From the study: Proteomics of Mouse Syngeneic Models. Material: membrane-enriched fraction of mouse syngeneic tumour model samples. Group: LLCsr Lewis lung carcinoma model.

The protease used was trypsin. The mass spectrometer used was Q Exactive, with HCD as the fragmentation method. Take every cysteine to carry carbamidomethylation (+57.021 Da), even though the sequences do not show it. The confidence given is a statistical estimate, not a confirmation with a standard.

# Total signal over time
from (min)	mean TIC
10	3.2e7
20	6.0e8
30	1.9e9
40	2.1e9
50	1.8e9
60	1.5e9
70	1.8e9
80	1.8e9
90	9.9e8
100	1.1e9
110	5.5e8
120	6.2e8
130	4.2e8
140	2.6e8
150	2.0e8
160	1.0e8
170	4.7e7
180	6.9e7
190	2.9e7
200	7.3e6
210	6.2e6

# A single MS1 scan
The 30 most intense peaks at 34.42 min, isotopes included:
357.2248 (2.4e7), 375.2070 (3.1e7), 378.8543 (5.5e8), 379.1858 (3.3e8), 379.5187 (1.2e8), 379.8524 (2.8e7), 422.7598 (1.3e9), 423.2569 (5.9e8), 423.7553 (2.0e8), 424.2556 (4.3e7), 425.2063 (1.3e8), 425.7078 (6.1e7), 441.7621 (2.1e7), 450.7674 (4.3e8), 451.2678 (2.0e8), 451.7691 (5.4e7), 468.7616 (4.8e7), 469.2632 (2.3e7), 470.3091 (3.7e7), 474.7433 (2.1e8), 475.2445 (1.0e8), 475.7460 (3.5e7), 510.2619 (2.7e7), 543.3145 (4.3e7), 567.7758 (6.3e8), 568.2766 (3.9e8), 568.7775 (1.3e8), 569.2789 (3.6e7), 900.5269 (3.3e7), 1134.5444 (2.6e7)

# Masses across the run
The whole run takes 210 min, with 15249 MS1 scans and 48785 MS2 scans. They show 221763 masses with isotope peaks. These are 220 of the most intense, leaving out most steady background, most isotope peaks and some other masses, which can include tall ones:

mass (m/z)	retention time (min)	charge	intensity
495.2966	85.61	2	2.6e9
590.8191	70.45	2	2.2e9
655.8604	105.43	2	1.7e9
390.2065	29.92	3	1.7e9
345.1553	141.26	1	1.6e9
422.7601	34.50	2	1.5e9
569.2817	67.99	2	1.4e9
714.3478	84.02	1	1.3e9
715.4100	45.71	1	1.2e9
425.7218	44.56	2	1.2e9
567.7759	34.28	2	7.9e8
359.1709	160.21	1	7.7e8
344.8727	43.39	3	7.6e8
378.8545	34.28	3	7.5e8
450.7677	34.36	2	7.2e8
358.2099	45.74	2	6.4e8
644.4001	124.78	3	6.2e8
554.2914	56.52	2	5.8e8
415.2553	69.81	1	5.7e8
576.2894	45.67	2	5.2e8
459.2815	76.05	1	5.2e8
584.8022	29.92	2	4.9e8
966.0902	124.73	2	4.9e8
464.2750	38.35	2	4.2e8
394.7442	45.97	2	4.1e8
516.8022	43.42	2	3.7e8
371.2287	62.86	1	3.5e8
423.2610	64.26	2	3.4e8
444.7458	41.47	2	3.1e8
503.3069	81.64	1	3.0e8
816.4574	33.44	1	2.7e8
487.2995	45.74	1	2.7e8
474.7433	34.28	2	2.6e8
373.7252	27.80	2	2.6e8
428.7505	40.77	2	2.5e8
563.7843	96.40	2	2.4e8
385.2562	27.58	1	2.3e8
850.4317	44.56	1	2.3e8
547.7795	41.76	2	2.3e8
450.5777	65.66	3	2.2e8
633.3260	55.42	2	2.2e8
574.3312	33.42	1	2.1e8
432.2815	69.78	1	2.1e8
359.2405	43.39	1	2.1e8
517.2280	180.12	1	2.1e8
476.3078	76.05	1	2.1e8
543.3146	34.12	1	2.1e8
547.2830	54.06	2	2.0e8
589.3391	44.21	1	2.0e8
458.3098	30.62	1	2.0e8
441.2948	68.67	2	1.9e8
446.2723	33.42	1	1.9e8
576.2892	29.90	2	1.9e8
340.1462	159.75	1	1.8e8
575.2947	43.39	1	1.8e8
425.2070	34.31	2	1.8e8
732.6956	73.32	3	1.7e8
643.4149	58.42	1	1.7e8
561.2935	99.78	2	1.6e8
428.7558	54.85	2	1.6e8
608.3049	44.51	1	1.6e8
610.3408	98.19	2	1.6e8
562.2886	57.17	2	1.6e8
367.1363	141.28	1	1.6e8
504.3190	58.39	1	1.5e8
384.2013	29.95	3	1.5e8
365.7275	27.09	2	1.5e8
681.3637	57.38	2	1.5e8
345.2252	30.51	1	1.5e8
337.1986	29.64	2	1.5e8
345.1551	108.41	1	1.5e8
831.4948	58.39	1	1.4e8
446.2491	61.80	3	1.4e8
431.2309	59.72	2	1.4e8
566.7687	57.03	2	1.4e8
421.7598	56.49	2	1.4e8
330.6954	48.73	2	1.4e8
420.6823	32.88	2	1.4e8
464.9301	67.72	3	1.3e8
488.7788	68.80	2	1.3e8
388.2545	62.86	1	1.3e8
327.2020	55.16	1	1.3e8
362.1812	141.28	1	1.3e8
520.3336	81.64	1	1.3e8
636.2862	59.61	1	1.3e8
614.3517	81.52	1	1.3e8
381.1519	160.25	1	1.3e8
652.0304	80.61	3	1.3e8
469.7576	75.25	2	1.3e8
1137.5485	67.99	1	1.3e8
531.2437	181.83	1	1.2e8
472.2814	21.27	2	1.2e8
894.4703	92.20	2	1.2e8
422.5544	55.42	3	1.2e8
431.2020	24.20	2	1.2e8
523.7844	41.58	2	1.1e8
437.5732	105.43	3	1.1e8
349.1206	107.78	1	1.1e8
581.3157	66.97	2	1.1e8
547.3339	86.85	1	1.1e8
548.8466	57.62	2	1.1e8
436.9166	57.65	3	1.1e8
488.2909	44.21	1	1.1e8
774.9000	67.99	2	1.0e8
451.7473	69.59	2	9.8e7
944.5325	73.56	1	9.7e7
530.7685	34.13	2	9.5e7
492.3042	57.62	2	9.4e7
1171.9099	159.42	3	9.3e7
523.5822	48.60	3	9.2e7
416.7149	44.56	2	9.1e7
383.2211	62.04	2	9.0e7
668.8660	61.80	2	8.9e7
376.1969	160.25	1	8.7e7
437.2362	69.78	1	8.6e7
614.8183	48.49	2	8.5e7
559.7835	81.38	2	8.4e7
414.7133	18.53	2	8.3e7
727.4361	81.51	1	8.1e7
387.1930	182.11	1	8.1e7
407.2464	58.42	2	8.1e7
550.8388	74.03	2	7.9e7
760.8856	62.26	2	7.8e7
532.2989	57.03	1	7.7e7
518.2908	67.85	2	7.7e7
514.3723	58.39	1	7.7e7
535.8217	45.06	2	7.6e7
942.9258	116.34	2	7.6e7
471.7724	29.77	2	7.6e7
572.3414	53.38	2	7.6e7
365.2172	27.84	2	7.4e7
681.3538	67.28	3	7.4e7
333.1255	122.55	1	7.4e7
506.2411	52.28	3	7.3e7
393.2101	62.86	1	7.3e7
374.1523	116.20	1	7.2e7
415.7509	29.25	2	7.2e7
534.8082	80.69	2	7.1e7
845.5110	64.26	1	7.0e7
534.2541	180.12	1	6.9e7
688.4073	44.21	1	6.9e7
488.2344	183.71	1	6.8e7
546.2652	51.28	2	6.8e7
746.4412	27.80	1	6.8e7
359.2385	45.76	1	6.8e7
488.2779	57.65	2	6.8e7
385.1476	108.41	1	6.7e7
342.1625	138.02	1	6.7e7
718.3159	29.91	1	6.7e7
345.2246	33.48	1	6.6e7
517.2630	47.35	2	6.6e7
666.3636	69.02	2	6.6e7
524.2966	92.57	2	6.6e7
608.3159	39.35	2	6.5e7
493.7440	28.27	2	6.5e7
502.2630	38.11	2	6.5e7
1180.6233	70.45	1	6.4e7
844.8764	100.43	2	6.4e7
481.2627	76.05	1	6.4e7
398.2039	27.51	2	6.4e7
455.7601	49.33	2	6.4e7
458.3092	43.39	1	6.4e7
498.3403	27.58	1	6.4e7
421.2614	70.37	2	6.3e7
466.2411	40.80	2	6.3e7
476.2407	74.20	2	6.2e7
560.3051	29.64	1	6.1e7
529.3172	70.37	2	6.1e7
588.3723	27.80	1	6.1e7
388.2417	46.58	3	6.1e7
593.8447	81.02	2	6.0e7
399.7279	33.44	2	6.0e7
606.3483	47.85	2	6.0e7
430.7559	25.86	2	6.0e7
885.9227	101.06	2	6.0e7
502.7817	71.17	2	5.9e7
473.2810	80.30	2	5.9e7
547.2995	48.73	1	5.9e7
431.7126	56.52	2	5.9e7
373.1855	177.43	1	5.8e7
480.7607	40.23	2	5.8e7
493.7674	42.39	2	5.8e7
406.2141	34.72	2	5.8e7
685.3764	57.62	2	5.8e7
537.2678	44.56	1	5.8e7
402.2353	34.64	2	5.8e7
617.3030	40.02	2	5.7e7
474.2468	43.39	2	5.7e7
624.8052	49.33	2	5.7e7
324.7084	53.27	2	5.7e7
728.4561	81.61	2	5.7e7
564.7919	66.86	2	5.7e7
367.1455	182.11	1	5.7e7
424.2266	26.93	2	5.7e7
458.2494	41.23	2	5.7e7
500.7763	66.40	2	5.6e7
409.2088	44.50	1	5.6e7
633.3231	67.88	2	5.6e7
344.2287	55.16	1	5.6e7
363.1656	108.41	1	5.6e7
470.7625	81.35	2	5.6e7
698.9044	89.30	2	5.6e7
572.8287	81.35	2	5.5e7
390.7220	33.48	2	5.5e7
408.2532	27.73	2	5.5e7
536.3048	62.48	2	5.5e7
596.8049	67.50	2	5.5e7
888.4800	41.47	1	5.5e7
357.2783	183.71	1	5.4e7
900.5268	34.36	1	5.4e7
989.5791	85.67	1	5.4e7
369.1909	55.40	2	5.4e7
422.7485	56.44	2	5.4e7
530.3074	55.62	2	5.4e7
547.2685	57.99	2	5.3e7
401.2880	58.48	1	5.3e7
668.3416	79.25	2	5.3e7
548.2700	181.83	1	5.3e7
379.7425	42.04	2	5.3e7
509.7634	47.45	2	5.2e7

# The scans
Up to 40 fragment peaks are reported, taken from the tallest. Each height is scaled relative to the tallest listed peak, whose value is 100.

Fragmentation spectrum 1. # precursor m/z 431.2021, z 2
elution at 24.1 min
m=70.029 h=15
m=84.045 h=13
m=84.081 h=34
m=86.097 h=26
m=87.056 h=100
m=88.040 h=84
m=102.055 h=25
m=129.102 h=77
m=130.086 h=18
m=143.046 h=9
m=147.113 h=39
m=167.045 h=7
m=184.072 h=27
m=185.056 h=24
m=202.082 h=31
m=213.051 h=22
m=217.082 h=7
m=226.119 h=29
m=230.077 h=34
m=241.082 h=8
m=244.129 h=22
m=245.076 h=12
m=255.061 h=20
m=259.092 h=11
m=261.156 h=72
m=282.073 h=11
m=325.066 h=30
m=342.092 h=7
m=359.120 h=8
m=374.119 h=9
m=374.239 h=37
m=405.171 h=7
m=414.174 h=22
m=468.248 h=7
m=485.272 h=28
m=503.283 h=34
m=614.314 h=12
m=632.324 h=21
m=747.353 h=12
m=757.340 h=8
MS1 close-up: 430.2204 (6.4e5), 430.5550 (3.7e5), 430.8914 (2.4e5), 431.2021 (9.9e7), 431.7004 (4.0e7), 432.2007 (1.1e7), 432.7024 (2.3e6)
Likeliest peptide: NDEELNK
Probability correct: 99%
Runners-up: none found
Peak identities: 147.113 is y(1)+ | 261.156 is y(2)+ | 374.239 is y(3)+ | 503.283 is y(4)+ | 632.324 is y(5)+ | 747.353 is y(6)+ | 230.077 is b(2)+ | 359.120 is b(3)+ | 129.102 is y(1)-H2O+ | 130.086 is y(1)-NH3+ | 244.129 is y(2)-NH3+ | 485.272 is y(4)-H2O+ | 614.314 is y(5)-H2O+ | 213.051 is b(2)-NH3+ | 342.092 is b(3)-NH3+ | 87.056 is a(1)+ | 202.082 is a(2)+ | 217.082 is internal-DE-CO | 241.082 is internal-EE-H2O | 245.076 is internal-DE | 259.092 is internal-EE | 374.119 is internal-DEE | 84.045 is imm E-H2O | 84.081 is imm K-NH3 | 86.097 is imm L/I | 88.040 is imm D | 102.055 is imm E

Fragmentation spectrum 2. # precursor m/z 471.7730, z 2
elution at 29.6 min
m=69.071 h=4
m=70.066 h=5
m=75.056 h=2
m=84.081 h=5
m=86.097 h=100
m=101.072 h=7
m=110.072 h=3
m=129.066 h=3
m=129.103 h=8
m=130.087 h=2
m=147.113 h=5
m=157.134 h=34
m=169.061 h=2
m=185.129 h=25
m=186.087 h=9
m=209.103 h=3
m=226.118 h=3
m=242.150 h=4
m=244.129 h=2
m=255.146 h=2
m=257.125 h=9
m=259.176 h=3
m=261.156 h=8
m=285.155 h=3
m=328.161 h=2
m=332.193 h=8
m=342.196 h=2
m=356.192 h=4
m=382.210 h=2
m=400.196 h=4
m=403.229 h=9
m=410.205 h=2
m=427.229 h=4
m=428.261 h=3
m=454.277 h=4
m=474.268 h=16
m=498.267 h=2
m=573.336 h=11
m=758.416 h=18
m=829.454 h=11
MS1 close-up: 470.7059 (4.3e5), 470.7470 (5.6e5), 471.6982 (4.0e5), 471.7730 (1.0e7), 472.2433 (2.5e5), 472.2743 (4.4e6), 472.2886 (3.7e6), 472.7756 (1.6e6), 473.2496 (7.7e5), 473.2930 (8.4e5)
Likeliest peptide: IAGQVAAANK
Probability correct: 99%
Runners-up: none found
Peak identities: 147.113 is y(1)+ | 261.156 is y(2)+ | 332.193 is y(3)+ | 403.229 is y(4)+ | 474.268 is y(5)+ | 573.336 is y(6)+ | 758.416 is y(8)+ | 829.454 is y(9)+ | 185.129 is b(2)+ | 242.150 is b(3)+ | 129.103 is y(1)-H2O+ | 130.087 is y(1)-NH3+ | 244.129 is y(2)-NH3+ | 157.134 is a(2)+ | 129.066 is internal-AG | 186.087 is internal-GQ | 257.125 is internal-AGQ | 285.155 is internal-GQV | 328.161 is internal-AAAN | 356.192 is internal-AGQV | 84.081 is imm K-NH3 | 86.097 is imm L/I | 101.072 is imm Q

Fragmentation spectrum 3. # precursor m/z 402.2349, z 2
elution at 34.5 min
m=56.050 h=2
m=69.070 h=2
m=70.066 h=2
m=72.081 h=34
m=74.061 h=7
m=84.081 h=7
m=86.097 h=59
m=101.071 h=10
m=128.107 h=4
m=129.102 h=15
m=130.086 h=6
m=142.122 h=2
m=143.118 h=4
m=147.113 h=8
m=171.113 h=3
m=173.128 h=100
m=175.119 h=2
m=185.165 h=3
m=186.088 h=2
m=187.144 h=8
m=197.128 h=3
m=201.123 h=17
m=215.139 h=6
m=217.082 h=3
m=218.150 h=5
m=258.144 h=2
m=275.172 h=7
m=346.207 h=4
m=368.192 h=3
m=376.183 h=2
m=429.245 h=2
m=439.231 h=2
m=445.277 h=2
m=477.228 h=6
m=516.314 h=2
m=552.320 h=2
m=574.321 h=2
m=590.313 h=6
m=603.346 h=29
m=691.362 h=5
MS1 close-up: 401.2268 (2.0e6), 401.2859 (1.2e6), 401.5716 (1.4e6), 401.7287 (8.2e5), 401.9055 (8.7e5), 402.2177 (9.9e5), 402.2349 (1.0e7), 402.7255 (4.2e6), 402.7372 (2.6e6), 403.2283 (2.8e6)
Likeliest peptide: TVSLGAGAK
Probability correct: 99%
Runners-up: none found
Peak identities: 147.113 is y(1)+ | 218.150 is y(2)+ | 275.172 is y(3)+ | 346.207 is y(4)+ | 516.314 is y(6)+ | 603.346 is y(7)+ | 201.123 is b(2)+ | 129.102 is y(1)-H2O+ | 130.086 is y(1)-NH3+ | 258.144 is y(3)-NH3+ | 74.061 is a(1)+ | 173.128 is a(2)+ | 143.118 is internal-LG-CO | 171.113 is internal-LG | 186.088 is internal-GAG | 72.081 is imm V | 84.081 is imm K-NH3 | 86.097 is imm L/I
Probable co-eluting peptide: ITITNDK [z=2] - 215.139 is b(2)+ | 376.183 is y(3)+ | 477.228 is y(4)+ | 590.313 is y(5)+ | 691.362 is y(6)+

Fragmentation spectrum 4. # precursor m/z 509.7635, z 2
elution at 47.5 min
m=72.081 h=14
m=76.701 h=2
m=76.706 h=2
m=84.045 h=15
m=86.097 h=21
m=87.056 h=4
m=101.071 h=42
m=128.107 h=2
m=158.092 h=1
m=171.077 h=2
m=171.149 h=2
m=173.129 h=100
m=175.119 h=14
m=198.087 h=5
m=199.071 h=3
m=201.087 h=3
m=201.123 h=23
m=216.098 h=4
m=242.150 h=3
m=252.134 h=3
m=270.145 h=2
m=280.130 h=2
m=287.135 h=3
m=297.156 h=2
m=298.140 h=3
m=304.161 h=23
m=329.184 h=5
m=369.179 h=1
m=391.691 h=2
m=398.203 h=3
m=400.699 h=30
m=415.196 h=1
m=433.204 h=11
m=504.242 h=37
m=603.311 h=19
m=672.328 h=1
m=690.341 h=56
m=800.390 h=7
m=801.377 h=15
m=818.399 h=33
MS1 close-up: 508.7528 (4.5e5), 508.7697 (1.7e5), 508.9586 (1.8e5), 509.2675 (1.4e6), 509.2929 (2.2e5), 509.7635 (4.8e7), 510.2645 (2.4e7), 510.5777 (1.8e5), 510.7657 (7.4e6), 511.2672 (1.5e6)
Likeliest peptide: SLQSVAEER
Probability correct: 99%
Runners-up: none found
Peak identities: 175.119 is y(1)+ | 304.161 is y(2)+ | 433.204 is y(3)+ | 504.242 is y(4)+ | 603.311 is y(5)+ | 690.341 is y(6)+ | 818.399 is y(7)+ | 201.123 is b(2)+ | 329.184 is b(3)+ | 158.092 is y(1)-NH3+ | 287.135 is y(2)-NH3+ | 415.196 is y(3)-H2O+ | 672.328 is y(6)-H2O+ | 800.390 is y(7)-H2O+ | 801.377 is y(7)-NH3+ | 400.699 is y(7)-H2O++ | 398.203 is b(4)-H2O+ | 173.129 is a(2)+ | 198.087 is internal-QS-H2O | 201.087 is internal-AE | 216.098 is internal-QS | 242.150 is internal-LQ | 72.081 is imm V | 84.045 is imm E-H2O | 86.097 is imm L/I | 101.071 is imm Q

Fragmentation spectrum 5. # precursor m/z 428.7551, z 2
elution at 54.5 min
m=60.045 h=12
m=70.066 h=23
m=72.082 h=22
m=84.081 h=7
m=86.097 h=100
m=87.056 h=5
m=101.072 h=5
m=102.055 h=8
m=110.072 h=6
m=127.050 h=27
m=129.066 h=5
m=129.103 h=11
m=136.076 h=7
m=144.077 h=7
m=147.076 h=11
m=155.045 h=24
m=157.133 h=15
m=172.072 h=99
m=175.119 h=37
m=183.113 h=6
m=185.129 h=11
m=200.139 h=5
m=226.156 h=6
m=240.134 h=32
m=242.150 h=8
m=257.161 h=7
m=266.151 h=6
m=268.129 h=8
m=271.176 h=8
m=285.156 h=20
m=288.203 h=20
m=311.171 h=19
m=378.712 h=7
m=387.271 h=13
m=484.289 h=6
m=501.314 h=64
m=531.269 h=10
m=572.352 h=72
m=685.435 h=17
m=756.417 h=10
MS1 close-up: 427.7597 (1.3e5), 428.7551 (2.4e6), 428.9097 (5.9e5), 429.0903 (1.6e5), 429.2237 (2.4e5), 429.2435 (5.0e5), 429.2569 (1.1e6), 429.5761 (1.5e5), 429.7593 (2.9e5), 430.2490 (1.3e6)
Likeliest peptide: GNLANVIR
Probability correct: 99%
Runners-up: none found
Peak identities: 175.119 is y(1)+ | 288.203 is y(2)+ | 387.271 is y(3)+ | 501.314 is y(4)+ | 572.352 is y(5)+ | 685.435 is y(6)+ | 172.072 is b(2)+ | 285.156 is b(3)+ | 271.176 is y(2)-NH3+ | 484.289 is y(4)-NH3+ | 155.045 is b(2)-NH3+ | 268.129 is b(3)-NH3+ | 144.077 is a(2)+ | 257.161 is a(3)+ | 157.133 is internal-LA-CO | 185.129 is internal-LA | 72.082 is imm V | 86.097 is imm L/I | 87.056 is imm N

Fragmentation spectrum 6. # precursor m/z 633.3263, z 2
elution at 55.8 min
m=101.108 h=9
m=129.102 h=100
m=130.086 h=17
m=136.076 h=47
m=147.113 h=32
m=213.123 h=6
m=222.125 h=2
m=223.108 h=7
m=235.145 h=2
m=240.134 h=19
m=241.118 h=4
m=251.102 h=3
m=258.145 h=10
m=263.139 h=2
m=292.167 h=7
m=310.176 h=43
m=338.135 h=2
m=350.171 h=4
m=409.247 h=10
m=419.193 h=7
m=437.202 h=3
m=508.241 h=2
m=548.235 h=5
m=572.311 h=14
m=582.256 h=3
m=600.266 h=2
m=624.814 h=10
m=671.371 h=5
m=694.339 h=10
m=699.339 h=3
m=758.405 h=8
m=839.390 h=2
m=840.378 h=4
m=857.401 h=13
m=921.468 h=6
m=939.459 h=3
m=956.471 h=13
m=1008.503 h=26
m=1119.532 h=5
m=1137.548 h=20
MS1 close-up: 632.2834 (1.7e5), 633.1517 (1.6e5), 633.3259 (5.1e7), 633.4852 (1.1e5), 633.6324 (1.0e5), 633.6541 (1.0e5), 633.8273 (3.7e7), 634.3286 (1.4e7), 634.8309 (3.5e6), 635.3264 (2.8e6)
Likeliest peptide: KESYSVYVYK
Probability correct: 99%
Runners-up: none found
Peak identities: 147.113 is y(1)+ | 310.176 is y(2)+ | 409.247 is y(3)+ | 572.311 is y(4)+ | 671.371 is y(5)+ | 758.405 is y(6)+ | 921.468 is y(7)+ | 1008.503 is y(8)+ | 1137.548 is y(9)+ | 258.145 is b(2)+ | 508.241 is b(4)+ | 694.339 is b(6)+ | 857.401 is b(7)+ | 956.471 is b(8)+ | 1119.532 is b(9)+ | 129.102 is y(1)-H2O+ | 130.086 is y(1)-NH3+ | 292.167 is y(2)-H2O+ | 240.134 is b(2)-H2O+ | 241.118 is b(2)-NH3+ | 839.390 is b(7)-H2O+ | 840.378 is b(7)-NH3+ | 939.459 is b(8)-NH3+ | 101.108 is a(1)+ | 624.814 is precursor-NH3++ | 223.108 is internal-SY-CO | 235.145 is internal-VY-CO | 251.102 is internal-SY | 263.139 is internal-VY | 338.135 is internal-SYS | 350.171 is internal-YSV | 437.202 is internal-SYSV | 136.076 is imm Y

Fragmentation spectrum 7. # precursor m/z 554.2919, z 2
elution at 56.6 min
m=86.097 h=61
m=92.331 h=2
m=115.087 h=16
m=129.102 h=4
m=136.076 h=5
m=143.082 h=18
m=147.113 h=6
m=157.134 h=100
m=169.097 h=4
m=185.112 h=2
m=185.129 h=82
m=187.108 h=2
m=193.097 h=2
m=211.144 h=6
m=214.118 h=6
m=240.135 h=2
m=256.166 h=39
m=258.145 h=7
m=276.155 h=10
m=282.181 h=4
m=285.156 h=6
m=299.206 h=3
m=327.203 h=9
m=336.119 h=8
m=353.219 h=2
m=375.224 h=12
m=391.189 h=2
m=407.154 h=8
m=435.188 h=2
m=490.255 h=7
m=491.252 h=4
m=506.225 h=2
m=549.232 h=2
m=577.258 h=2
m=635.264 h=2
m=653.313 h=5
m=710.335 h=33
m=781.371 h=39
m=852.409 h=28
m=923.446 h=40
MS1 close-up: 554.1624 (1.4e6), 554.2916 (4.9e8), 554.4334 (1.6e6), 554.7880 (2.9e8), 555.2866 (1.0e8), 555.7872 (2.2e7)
Likeliest peptide: ALAAAGYDVEK
Probability correct: 99%
Runners-up: none found
Peak identities: 147.113 is y(1)+ | 276.155 is y(2)+ | 375.224 is y(3)+ | 490.255 is y(4)+ | 653.313 is y(5)+ | 710.335 is y(6)+ | 781.371 is y(7)+ | 391.189 is y(7)++ | 852.409 is y(8)+ | 923.446 is y(9)+ | 185.129 is b(2)+ | 256.166 is b(3)+ | 327.203 is b(4)+ | 129.102 is y(1)-H2O+ | 258.145 is y(2)-H2O+ | 157.134 is a(2)+ | 299.206 is a(4)+ | 115.087 is internal-AA-CO | 143.082 is internal-AA | 214.118 is internal-AAA | 336.119 is internal-GYD | 407.154 is internal-AGYD | 435.188 is internal-GYDV | 86.097 is imm L/I | 136.076 is imm Y

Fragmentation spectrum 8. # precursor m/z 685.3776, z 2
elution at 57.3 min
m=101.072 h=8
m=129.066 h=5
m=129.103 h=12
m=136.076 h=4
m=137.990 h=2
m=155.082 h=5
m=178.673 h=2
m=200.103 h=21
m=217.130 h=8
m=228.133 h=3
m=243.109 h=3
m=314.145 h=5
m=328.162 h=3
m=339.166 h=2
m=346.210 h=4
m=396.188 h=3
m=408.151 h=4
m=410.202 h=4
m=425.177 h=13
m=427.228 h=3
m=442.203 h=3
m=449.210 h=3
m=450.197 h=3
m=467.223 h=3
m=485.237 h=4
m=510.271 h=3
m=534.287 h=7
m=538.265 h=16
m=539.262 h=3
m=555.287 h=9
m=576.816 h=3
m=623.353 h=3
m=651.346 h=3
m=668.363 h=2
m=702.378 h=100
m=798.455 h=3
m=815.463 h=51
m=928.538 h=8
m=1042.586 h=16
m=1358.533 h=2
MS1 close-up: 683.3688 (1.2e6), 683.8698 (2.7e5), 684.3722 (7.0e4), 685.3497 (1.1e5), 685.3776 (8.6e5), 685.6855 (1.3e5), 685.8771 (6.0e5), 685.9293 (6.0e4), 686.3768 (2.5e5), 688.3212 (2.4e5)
Likeliest peptide: GAAQNIIPASTGAAK
Probability correct: 99%
Runners-up: none found
Peak identities: 346.210 is y(4)+ | 534.287 is y(6)+ | 702.378 is y(8)+ | 815.463 is y(9)+ | 928.538 is y(10)+ | 1042.586 is y(11)+ | 129.066 is b(2)+ | 200.103 is b(3)+ | 328.162 is b(4)+ | 442.203 is b(5)+ | 555.287 is b(6)+ | 668.363 is b(7)+ | 129.103 is y(1)-H2O+ | 576.816 is y(12)-H2O++ | 425.177 is b(5)-NH3+ | 538.265 is b(6)-NH3+ | 651.346 is b(7)-NH3+ | 101.072 is a(2)+ | 228.133 is internal-NI | 243.109 is internal-QN | 314.145 is internal-AQN | 427.228 is internal-AQNI | 485.237 is internal-PASTGA

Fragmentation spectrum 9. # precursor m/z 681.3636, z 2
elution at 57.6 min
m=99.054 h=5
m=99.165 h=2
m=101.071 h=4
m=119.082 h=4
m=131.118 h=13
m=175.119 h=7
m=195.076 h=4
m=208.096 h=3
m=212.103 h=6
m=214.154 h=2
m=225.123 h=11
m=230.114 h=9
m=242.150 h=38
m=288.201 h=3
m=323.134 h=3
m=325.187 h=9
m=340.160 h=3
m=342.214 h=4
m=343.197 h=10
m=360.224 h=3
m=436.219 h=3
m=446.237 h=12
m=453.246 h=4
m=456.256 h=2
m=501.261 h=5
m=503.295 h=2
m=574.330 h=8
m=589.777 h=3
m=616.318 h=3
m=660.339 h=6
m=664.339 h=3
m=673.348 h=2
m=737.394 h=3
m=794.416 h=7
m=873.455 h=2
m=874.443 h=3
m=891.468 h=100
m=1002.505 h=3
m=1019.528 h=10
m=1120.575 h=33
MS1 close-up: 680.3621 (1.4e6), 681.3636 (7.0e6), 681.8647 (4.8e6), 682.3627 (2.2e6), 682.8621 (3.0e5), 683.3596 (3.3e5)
Likeliest peptide: IQTQPGYANTLR
Probability correct: 99%
Runners-up: none found
Peak identities: 175.119 is y(1)+ | 288.201 is y(2)+ | 503.295 is y(4)+ | 574.330 is y(5)+ | 737.394 is y(6)+ | 794.416 is y(7)+ | 891.468 is y(8)+ | 446.237 is y(8)++ | 1019.528 is y(9)+ | 1120.575 is y(10)+ | 242.150 is b(2)+ | 343.197 is b(3)+ | 873.455 is y(8)-H2O+ | 874.443 is y(8)-NH3+ | 1002.505 is y(9)-NH3+ | 501.261 is y(9)-H2O++ | 225.123 is b(2)-NH3+ | 325.187 is b(3)-H2O+ | 453.246 is b(4)-H2O+ | 214.154 is a(2)+ | 212.103 is internal-QT-H2O | 230.114 is internal-QT | 101.071 is imm Q

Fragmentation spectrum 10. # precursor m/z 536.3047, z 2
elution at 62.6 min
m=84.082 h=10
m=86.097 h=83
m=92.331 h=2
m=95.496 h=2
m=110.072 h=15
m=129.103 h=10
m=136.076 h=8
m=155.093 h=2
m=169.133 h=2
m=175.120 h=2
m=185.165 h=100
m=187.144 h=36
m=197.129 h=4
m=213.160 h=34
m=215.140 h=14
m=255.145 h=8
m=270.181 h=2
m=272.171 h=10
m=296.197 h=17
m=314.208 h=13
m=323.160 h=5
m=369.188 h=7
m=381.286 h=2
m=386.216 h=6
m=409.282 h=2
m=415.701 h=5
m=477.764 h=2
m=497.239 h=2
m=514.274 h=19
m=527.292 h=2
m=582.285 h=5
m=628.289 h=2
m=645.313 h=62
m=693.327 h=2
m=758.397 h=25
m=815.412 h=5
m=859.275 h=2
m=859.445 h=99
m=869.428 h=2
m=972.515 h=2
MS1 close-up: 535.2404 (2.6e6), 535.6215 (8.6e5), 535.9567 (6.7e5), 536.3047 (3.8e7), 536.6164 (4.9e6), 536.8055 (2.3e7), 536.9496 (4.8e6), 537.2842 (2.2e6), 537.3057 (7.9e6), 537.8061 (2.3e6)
Likeliest peptide: VITIMQNPR
Probability correct: 99%
Runners-up: none found
Peak identities: 175.120 is y(1)+ | 272.171 is y(2)+ | 386.216 is y(3)+ | 514.274 is y(4)+ | 645.313 is y(5)+ | 323.160 is y(5)++ | 758.397 is y(6)+ | 859.445 is y(7)+ | 213.160 is b(2)+ | 314.208 is b(3)+ | 255.145 is y(2)-NH3+ | 369.188 is y(3)-NH3+ | 628.289 is y(5)-NH3+ | 477.764 is y(8)-H2O++ | 296.197 is b(3)-H2O+ | 409.282 is b(4)-H2O+ | 185.165 is a(2)+ | 527.292 is precursor-H2O++ | 187.144 is internal-IT-CO | 197.129 is internal-IT-H2O | 215.140 is internal-IT | 86.097 is imm L/I

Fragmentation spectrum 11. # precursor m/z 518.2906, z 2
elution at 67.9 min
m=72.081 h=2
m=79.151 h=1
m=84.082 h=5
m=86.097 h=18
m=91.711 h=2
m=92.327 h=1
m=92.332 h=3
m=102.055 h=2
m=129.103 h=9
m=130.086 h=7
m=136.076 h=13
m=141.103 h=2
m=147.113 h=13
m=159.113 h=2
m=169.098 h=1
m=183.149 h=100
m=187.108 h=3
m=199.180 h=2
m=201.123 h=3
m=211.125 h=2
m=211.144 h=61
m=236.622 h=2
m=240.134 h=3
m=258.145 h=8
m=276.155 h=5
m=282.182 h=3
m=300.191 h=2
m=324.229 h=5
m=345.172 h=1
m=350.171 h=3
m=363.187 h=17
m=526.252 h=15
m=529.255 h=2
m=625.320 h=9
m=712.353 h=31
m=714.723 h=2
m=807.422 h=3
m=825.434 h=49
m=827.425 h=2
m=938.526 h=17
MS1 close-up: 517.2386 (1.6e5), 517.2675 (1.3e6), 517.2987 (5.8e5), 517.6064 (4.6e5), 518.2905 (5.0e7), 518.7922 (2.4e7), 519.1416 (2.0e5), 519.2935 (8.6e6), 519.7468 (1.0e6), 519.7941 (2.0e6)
Likeliest peptide: PLISVYSEK
Probability correct: 99%
Runners-up: none found
Peak identities: 147.113 is y(1)+ | 276.155 is y(2)+ | 363.187 is y(3)+ | 526.252 is y(4)+ | 625.320 is y(5)+ | 712.353 is y(6)+ | 825.434 is y(7)+ | 938.526 is y(8)+ | 211.144 is b(2)+ | 324.229 is b(3)+ | 129.103 is y(1)-H2O+ | 130.086 is y(1)-NH3+ | 258.145 is y(2)-H2O+ | 807.422 is y(7)-H2O+ | 183.149 is a(2)+ | 159.113 is internal-SV-CO | 169.098 is internal-SV-H2O | 187.108 is internal-SV | 201.123 is internal-IS | 282.182 is internal-ISV-H2O | 300.191 is internal-ISV | 350.171 is internal-SVY | 72.081 is imm V | 84.082 is imm K-NH3 | 86.097 is imm L/I | 102.055 is imm E | 136.076 is imm Y

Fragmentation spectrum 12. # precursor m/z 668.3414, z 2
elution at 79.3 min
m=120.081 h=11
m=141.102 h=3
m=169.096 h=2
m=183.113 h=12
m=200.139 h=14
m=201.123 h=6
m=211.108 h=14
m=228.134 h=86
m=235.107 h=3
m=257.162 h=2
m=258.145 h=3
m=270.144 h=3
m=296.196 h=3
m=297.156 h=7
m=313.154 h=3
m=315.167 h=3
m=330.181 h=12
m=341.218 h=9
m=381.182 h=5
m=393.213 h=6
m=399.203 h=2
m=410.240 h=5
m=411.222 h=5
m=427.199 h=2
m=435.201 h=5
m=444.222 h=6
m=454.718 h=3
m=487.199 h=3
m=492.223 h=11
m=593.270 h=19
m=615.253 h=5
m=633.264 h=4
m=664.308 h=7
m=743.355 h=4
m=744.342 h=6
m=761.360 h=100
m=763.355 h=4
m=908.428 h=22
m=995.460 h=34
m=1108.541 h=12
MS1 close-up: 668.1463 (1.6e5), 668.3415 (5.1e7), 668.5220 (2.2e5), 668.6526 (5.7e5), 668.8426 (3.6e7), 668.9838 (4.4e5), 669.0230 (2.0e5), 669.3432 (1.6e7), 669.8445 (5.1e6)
Likeliest peptide: LNISFPATGCQK
Probability correct: 99%
Runners-up: none found
Peak identities: 435.201 is y(3)+ | 492.223 is y(4)+ | 593.270 is y(5)+ | 664.308 is y(6)+ | 761.360 is y(7)+ | 381.182 is y(7)++ | 908.428 is y(8)+ | 454.718 is y(8)++ | 995.460 is y(9)+ | 1108.541 is y(10)+ | 228.134 is b(2)+ | 341.218 is b(3)+ | 257.162 is y(2)-H2O+ | 258.145 is y(2)-NH3+ | 743.355 is y(7)-H2O+ | 211.108 is b(2)-NH3+ | 410.240 is b(4)-H2O+ | 411.222 is b(4)-NH3+ | 200.139 is a(2)+ | 141.102 is internal-PA-CO | 169.096 is internal-PA | 183.113 is internal-IS-H2O | 201.123 is internal-IS | 235.107 is internal-SF | 270.144 is internal-PAT | 297.156 is internal-NIS-H2O | 315.167 is internal-NIS | 487.199 is internal-PATGC | 615.253 is internal-PATGCQ | 120.081 is imm F

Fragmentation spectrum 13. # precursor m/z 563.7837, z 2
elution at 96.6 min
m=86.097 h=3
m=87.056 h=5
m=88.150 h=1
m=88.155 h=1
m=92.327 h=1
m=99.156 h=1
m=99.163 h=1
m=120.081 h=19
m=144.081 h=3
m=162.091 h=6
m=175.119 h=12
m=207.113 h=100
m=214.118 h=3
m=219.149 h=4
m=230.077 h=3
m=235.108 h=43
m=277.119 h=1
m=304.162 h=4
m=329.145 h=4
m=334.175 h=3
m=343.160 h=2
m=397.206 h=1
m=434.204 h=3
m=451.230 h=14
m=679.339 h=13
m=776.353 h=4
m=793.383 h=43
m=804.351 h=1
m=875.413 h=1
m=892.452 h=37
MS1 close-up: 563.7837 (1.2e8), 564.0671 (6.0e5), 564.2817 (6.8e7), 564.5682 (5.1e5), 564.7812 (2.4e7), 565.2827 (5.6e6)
Likeliest peptide: FSVKM[Oxidation]VEDR
Probability correct: 80%
Runners-up: none found
Peak identities: 175.119 is y(1)+ | 793.383 is y(6)+ | 892.452 is y(7)+ | 235.108 is b(2)+ | 334.175 is b(3)+ | 776.353 is y(6)-NH3+ | 207.113 is a(2)+ | 120.081 is imm F

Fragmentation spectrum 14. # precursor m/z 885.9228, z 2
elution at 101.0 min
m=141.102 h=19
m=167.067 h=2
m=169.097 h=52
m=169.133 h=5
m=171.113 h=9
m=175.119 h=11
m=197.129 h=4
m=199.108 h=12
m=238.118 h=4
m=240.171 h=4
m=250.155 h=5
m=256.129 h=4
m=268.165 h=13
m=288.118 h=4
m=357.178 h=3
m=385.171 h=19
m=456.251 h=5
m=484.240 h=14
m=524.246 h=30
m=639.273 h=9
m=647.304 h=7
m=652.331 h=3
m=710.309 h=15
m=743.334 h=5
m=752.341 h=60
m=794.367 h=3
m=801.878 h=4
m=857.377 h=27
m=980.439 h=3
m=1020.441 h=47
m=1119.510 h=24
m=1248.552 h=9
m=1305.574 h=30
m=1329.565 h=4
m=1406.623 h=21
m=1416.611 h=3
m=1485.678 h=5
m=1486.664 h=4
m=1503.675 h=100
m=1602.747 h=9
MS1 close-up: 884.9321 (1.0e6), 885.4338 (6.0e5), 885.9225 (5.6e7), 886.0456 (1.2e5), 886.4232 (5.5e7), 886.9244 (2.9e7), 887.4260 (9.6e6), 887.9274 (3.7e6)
Likeliest peptide: APVPTGEVYFADSFDR
Probability correct: 99%
Runners-up: none found
Peak identities: 175.119 is y(1)+ | 524.246 is y(4)+ | 639.273 is y(5)+ | 710.309 is y(6)+ | 857.377 is y(7)+ | 1020.441 is y(8)+ | 1119.510 is y(9)+ | 1248.552 is y(10)+ | 1305.574 is y(11)+ | 1406.623 is y(12)+ | 1503.675 is y(13)+ | 752.341 is y(13)++ | 1602.747 is y(14)+ | 801.878 is y(14)++ | 169.097 is b(2)+ | 268.165 is b(3)+ | 652.331 is b(7)+ | 743.334 is y(13)-H2O++ | 250.155 is b(3)-H2O+ | 141.102 is a(2)+ | 240.171 is a(3)+ | 169.133 is internal-PV-CO | 171.113 is internal-PT-CO | 197.129 is internal-PV | 199.108 is internal-PT | 238.118 is internal-PTG-H2O | 256.129 is internal-PTG | 288.118 is internal-TGE | 385.171 is internal-PTGE | 484.240 is internal-PTGEV | 647.304 is internal-PTGEVY

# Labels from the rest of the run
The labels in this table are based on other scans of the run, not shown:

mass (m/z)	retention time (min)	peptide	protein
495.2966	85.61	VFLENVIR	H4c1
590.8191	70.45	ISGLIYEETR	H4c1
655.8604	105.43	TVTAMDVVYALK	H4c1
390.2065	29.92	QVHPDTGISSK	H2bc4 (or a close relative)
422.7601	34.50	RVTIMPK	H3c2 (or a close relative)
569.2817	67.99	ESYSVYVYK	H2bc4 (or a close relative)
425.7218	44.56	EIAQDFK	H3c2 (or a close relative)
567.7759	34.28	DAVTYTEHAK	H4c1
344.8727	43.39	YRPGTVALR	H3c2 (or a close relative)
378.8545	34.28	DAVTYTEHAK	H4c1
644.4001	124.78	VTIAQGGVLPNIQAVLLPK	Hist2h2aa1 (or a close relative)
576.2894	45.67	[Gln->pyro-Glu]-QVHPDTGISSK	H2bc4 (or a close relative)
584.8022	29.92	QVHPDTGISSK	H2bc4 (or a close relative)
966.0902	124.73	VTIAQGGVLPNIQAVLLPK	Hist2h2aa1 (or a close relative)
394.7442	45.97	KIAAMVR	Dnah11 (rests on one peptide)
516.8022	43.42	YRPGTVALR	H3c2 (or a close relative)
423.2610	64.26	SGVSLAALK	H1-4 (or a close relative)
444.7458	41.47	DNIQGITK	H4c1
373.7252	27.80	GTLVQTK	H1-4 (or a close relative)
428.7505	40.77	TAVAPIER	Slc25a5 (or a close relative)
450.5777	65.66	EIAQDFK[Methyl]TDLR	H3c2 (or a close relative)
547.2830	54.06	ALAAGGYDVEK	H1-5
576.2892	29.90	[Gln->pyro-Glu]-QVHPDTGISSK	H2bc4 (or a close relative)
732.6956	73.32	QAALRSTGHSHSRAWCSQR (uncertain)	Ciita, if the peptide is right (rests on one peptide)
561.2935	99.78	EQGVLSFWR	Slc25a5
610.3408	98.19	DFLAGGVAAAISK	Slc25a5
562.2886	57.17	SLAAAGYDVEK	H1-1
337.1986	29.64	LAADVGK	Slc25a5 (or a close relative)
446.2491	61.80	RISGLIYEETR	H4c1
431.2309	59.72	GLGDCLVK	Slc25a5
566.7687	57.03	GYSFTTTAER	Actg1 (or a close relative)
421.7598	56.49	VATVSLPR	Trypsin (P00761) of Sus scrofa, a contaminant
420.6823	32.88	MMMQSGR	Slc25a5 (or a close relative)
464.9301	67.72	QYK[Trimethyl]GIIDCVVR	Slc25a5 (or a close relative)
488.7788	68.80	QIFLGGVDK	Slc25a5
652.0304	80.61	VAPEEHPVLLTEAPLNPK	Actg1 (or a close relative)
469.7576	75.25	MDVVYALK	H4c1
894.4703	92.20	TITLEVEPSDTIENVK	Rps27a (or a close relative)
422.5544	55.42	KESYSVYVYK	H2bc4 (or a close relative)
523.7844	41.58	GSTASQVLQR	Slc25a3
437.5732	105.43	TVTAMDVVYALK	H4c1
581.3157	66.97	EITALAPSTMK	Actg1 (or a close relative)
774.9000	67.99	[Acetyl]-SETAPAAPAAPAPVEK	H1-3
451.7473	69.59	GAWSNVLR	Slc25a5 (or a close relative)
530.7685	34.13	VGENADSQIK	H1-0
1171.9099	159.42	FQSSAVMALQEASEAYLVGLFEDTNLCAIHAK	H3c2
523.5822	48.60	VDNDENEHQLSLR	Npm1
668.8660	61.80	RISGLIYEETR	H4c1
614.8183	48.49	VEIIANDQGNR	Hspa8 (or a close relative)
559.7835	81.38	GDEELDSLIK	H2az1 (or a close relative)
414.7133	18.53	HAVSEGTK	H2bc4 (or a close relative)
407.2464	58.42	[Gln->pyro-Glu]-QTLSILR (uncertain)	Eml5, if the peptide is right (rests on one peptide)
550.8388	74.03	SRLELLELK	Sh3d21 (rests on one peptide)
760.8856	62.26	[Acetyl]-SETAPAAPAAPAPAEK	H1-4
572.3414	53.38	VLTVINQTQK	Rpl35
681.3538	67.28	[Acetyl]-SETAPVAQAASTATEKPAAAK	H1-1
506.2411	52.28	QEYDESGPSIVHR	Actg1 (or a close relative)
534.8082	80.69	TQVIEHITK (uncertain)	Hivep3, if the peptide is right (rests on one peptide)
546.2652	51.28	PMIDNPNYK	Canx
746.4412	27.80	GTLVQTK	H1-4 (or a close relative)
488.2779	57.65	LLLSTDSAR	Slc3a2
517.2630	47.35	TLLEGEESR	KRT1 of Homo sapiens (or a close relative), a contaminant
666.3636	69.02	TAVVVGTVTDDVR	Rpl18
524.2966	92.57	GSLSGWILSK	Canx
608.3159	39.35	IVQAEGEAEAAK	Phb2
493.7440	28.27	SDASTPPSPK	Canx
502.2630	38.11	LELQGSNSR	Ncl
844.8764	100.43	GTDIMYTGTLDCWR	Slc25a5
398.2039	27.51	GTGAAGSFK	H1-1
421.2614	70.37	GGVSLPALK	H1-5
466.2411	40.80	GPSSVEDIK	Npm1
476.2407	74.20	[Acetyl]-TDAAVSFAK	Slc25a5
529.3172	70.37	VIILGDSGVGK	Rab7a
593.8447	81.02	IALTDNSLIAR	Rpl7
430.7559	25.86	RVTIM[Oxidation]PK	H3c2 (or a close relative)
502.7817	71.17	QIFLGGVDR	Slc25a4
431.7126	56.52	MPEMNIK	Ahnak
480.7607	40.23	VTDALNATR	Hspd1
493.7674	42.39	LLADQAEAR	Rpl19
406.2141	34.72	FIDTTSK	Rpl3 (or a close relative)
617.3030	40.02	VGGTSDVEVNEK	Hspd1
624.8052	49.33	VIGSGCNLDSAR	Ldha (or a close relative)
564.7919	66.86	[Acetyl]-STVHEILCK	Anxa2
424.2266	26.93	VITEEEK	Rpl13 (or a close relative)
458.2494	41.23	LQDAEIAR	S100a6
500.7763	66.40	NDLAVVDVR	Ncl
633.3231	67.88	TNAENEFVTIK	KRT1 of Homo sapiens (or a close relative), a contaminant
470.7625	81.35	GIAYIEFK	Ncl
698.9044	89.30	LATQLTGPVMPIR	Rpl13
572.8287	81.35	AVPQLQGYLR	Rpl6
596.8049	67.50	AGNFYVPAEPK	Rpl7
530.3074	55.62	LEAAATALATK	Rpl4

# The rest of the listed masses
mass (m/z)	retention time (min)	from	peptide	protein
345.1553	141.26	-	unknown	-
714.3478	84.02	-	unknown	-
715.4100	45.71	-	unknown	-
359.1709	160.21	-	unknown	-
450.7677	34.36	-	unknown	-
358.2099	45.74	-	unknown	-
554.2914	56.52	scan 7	ALAAAGYDVEK	H1-4 (or a close relative)
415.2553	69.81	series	likely a PEG-type polymer or detergent, one of a series with steps of C2H4O	-
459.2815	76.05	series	likely a PEG-type polymer or detergent, one of a series with steps of C2H4O	-
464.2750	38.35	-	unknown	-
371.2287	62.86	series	likely a PEG-type polymer or detergent, one of a series with steps of C2H4O	-
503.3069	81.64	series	likely a PEG-type polymer or detergent, one of a series with steps of C2H4O	-
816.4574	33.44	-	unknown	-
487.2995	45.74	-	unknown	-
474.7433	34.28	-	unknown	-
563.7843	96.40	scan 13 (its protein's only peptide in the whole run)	FSVKM[Oxidation]VEDR (uncertain)	Cfap100, if the peptide is right (rests on one peptide)
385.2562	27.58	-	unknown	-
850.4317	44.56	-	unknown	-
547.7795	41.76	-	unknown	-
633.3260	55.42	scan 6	KESYSVYVYK	H2bc4 (or a close relative)
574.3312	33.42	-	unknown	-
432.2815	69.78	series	likely a PEG-type polymer or detergent, one of a series with steps of C2H4O	-
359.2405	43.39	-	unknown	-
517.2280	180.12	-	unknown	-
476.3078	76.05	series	likely a PEG-type polymer or detergent, one of a series with steps of C2H4O	-
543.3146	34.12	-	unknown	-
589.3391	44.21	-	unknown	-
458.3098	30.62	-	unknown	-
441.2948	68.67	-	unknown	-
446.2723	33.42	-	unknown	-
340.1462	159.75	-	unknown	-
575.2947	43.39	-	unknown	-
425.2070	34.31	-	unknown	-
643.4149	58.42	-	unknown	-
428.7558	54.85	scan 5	GNLANVIR	Slc25a5 (or a close relative)
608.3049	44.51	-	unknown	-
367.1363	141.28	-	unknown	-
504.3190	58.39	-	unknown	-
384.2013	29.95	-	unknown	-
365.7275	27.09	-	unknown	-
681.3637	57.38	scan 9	IQTQPGYANTLR	Slc25a3
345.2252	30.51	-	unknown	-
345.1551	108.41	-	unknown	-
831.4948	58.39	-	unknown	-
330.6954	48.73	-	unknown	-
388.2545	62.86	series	likely a PEG-type polymer or detergent, one of a series with steps of C2H4O	-
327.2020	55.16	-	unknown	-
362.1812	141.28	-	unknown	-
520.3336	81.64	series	likely a PEG-type polymer or detergent, one of a series with steps of C2H4O	-
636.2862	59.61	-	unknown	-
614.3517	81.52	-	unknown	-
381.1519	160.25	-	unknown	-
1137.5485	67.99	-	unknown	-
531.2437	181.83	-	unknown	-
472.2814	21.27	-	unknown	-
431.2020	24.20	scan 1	NDEELNK	Hist2h2aa1 (or a close relative)
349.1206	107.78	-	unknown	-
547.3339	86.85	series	likely a PEG-type polymer or detergent, one of a series with steps of C2H4O	-
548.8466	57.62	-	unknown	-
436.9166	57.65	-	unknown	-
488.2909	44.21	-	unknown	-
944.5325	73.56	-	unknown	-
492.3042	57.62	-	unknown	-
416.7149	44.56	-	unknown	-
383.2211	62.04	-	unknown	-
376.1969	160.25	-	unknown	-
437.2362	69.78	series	likely a PEG-type polymer or detergent, one of a series with steps of C2H4O	-
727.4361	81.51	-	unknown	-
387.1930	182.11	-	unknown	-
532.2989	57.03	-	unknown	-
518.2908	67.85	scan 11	PLISVYSEK	Rpl4
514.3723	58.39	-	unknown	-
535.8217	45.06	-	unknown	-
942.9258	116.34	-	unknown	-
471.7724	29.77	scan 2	IAGQVAAANK	Rps19
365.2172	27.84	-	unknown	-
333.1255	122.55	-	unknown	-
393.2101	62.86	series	likely a PEG-type polymer or detergent, one of a series with steps of C2H4O	-
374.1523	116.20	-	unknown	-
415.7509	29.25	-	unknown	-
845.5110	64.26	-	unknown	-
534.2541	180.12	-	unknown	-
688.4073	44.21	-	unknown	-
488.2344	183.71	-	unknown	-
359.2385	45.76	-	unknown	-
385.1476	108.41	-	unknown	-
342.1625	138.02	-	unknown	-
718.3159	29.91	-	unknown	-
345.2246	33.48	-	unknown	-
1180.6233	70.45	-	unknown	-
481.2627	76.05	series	likely a PEG-type polymer or detergent, one of a series with steps of C2H4O	-
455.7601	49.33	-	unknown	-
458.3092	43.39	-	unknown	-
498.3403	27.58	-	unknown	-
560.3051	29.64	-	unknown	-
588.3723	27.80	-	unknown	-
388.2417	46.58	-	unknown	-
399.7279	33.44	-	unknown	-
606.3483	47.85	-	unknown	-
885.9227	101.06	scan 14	APVPTGEVYFADSFDR	Canx
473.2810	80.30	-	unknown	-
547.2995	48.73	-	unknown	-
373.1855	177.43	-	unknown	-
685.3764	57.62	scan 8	GAAQNIIPASTGAAK	Gapdh
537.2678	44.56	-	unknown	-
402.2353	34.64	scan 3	TVSLGAGAK	Npm1
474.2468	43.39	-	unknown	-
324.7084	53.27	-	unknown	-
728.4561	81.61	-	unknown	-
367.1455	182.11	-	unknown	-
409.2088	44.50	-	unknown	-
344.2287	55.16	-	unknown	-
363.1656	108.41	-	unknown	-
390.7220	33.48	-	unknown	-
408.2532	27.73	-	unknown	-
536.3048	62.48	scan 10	VITIMQNPR	Rps18
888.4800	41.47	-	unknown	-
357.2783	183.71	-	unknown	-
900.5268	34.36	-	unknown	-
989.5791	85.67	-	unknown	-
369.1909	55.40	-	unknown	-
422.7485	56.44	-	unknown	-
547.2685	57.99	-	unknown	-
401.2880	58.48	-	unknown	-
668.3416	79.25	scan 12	LNISFPATGCQK	Rps6
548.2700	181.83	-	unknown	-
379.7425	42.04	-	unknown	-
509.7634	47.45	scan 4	SLQSVAEER	Rpl15

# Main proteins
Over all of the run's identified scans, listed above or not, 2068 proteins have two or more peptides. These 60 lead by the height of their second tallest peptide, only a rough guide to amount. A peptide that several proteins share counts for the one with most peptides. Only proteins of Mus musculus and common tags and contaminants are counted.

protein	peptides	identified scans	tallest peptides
Histone H4 (H4c1, P62806)	17	123	2.6e9 2.2e9 1.8e9
Histone H2B type 1-C/E/G (H2bc4, Q6ZWY9) (or a close relative)	19	120	2.5e9 1.7e9 1.6e9
Histone H2A type 2-A (Hist2h2aa1, Q6GSS7) (or a close relative)	22	76	2.0e9 1.6e9 6.2e8
Histone H3.2 (H3c2, P84228)	24	207	1.5e9 1.3e9 1.2e9
Histone H1.4 (H1-4, P43274)	10	28	5.8e8 3.4e8 2.6e8
ADP/ATP translocase 2 (Slc25a5, P51881)	31	120	2.5e8 1.6e8 1.6e8
Histone H1.5 (H1-5, P43276)	9	26	2.0e8 1.5e8 6.3e7
Actin, cytoplasmic 2 (Actg1, P63260)	26	114	1.4e8 1.4e8 1.3e8
Ubiquitin-ribosomal protein eS31 fusion protein (Rps27a, P62983)	8	54	1.3e8 1.2e8 4.3e7
Solute carrier family 25 member 3 (Slc25a3, Q8VEM8)	21	71	1.5e8 1.1e8 6.0e7
Histone H1.3 (H1-3, P43277)	3	11	3.0e8 1.0e8 1.1e6
Histone H1.1 (H1-1, P43275)	9	29	1.6e8 7.4e7 6.4e7
Calnexin (Canx, P35564)	41	116	6.8e7 6.6e7 6.5e7
Nucleophosmin (Npm1, Q61937)	14	53	9.2e7 6.3e7 5.8e7
60 kDa heat shock protein, mitochondrial (Hspd1, P63038)	44	138	5.8e7 5.7e7 4.3e7
Nucleolin (Ncl, P09405)	34	84	6.5e7 5.6e7 5.6e7
Keratin, type II cytoskeletal 1 (KRT1, P04264, Homo sapiens), a common contaminant	34	61	6.6e7 5.6e7 4.0e7
Large ribosomal subunit protein eL13 (Rpl13, P47963)	11	25	5.7e7 5.6e7 4.9e7
Large ribosomal subunit protein uL30 (Rpl7, P14148)	18	44	6.0e7 5.5e7 4.0e7
Small ribosomal subunit protein uS13 (Rps18, P62270)	11	30	6.3e7 5.5e7 3.9e7
Large ribosomal subunit protein uL4 (Rpl4, Q9D8E6)	28	71	7.7e7 5.4e7 4.7e7
Elongation factor 1-alpha 1 (Eef1a1, P10126)	28	85	8.0e7 5.3e7 5.0e7
Heat shock cognate 71 kDa protein (Hspa8, P63017)	42	129	8.5e7 5.2e7 5.0e7
Transferrin receptor protein 1 (Tfrc, Q62351)	44	115	5.1e7 5.1e7 5.0e7
Annexin A2 (Anxa2, P07356)	30	69	5.7e7 5.0e7 4.2e7
Large ribosomal subunit protein eL6 (Rpl6, P47911)	15	44	5.5e7 5.0e7 4.0e7
Keratin, type I cytoskeletal 10 (KRT10, P13645, Homo sapiens), a common contaminant	25	58	7.1e7 4.9e7 4.2e7
Basigin (Bsg, P18572)	12	29	5.2e7 4.9e7 4.2e7
ADP/ATP translocase 1 (Slc25a4, P48962)	9	24	5.9e7 4.9e7 3.9e7
Prohibitin 1 (Phb1, P67778)	21	59	4.9e7 4.7e7 4.5e7
Small ribosomal subunit protein eS6 (Rps6, P62754)	10	26	5.3e7 4.7e7 3.7e7
Prohibitin-2 (Phb2, O35129)	22	54	6.5e7 4.6e7 4.3e7
Small ribosomal subunit protein uS5 (Rps2, P25444)	19	51	5.0e7 4.6e7 4.5e7
Leucine-rich repeat-containing protein 59 (Lrrc59, Q922Q8)	15	38	4.9e7 4.6e7 4.0e7
Pyruvate kinase PKM (Pkm, P52480)	42	119	4.5e7 4.5e7 4.1e7
Large ribosomal subunit protein eL18 (Rpl18, P35980)	7	22	6.6e7 4.5e7 3.8e7
Ras-related protein Rab-1A (Rab1a, P62821)	16	39	5.0e7 4.4e7 2.4e7
Large ribosomal subunit protein uL2 (Rpl8, P62918)	16	35	5.0e7 4.4e7 3.1e7
AHNAK nucleoprotein (Ahnak, E9Q616)	193	318	5.9e7 4.2e7 4.1e7
Small ribosomal subunit protein uS4 (Rps9, Q6ZWN5)	15	32	5.2e7 4.2e7 3.4e7
Amino acid transporter heavy chain SLC3A2 (Slc3a2, P10852)	26	64	6.8e7 4.1e7 3.7e7
L-lactate dehydrogenase A chain (Ldha, P06151)	24	58	5.7e7 4.1e7 3.6e7
Large ribosomal subunit protein eL28 (Rpl28, P41105)	8	18	6.2e7 4.1e7 3.0e7
Heterogeneous nuclear ribonucleoprotein U (Hnrnpu, Q8VEK3)	40	102	5.1e7 4.0e7 3.6e7
Glyceraldehyde-3-phosphate dehydrogenase (Gapdh, P16858)	24	73	5.8e7 3.9e7 3.2e7
Large ribosomal subunit protein uL3 (Rpl3, P27659)	23	69	5.8e7 3.9e7 3.7e7
Large ribosomal subunit protein eL32 (Rpl32, P62911)	6	16	4.0e7 3.8e7 2.9e7
Vimentin (Vim, P20152)	36	84	4.2e7 3.7e7 3.3e7
Large ribosomal subunit protein uL23 (Rpl23a, P62751)	10	27	4.1e7 3.7e7 2.4e7
Tubulin alpha-1B chain (Tuba1b, P05213) (or a close relative)	22	65	4.1e7 3.6e7 2.7e7
Non-selective voltage-gated ion channel VDAC1 (Vdac1, Q60932)	17	56	3.7e7 3.6e7 3.3e7
ATP synthase peripheral stalk subunit b, mitochondrial (Atp5pb, Q9CQQ7)	16	34	3.9e7 3.5e7 3.1e7
Small ribosomal subunit protein eS19 (Rps19, Q9CZX8)	10	26	7.6e7 3.5e7 2.9e7
Large ribosomal subunit protein uL15 (Rpl27a, P14115)	6	16	4.2e7 3.5e7 1.9e7
Large ribosomal subunit protein eL34 (Rpl34, Q9D1R9)	7	10	4.0e7 3.5e7 2.8e7
Small ribosomal subunit protein eS1 (Rps3a, P97351)	21	42	4.1e7 3.4e7 2.7e7
Small ribosomal subunit protein eS8 (Rps8, P62242)	11	36	3.7e7 3.4e7 3.0e7
Small ribosomal subunit protein uS15 (Rps13, P62301)	14	31	4.3e7 3.4e7 2.9e7
Large ribosomal subunit protein eL36 (Rpl36, P47964)	4	7	4.0e7 3.4e7 3.3e7
ATP synthase F(1) complex subunit alpha, mitochondrial (Atp5f1a, Q03265)	32	84	3.6e7 3.3e7 3.2e7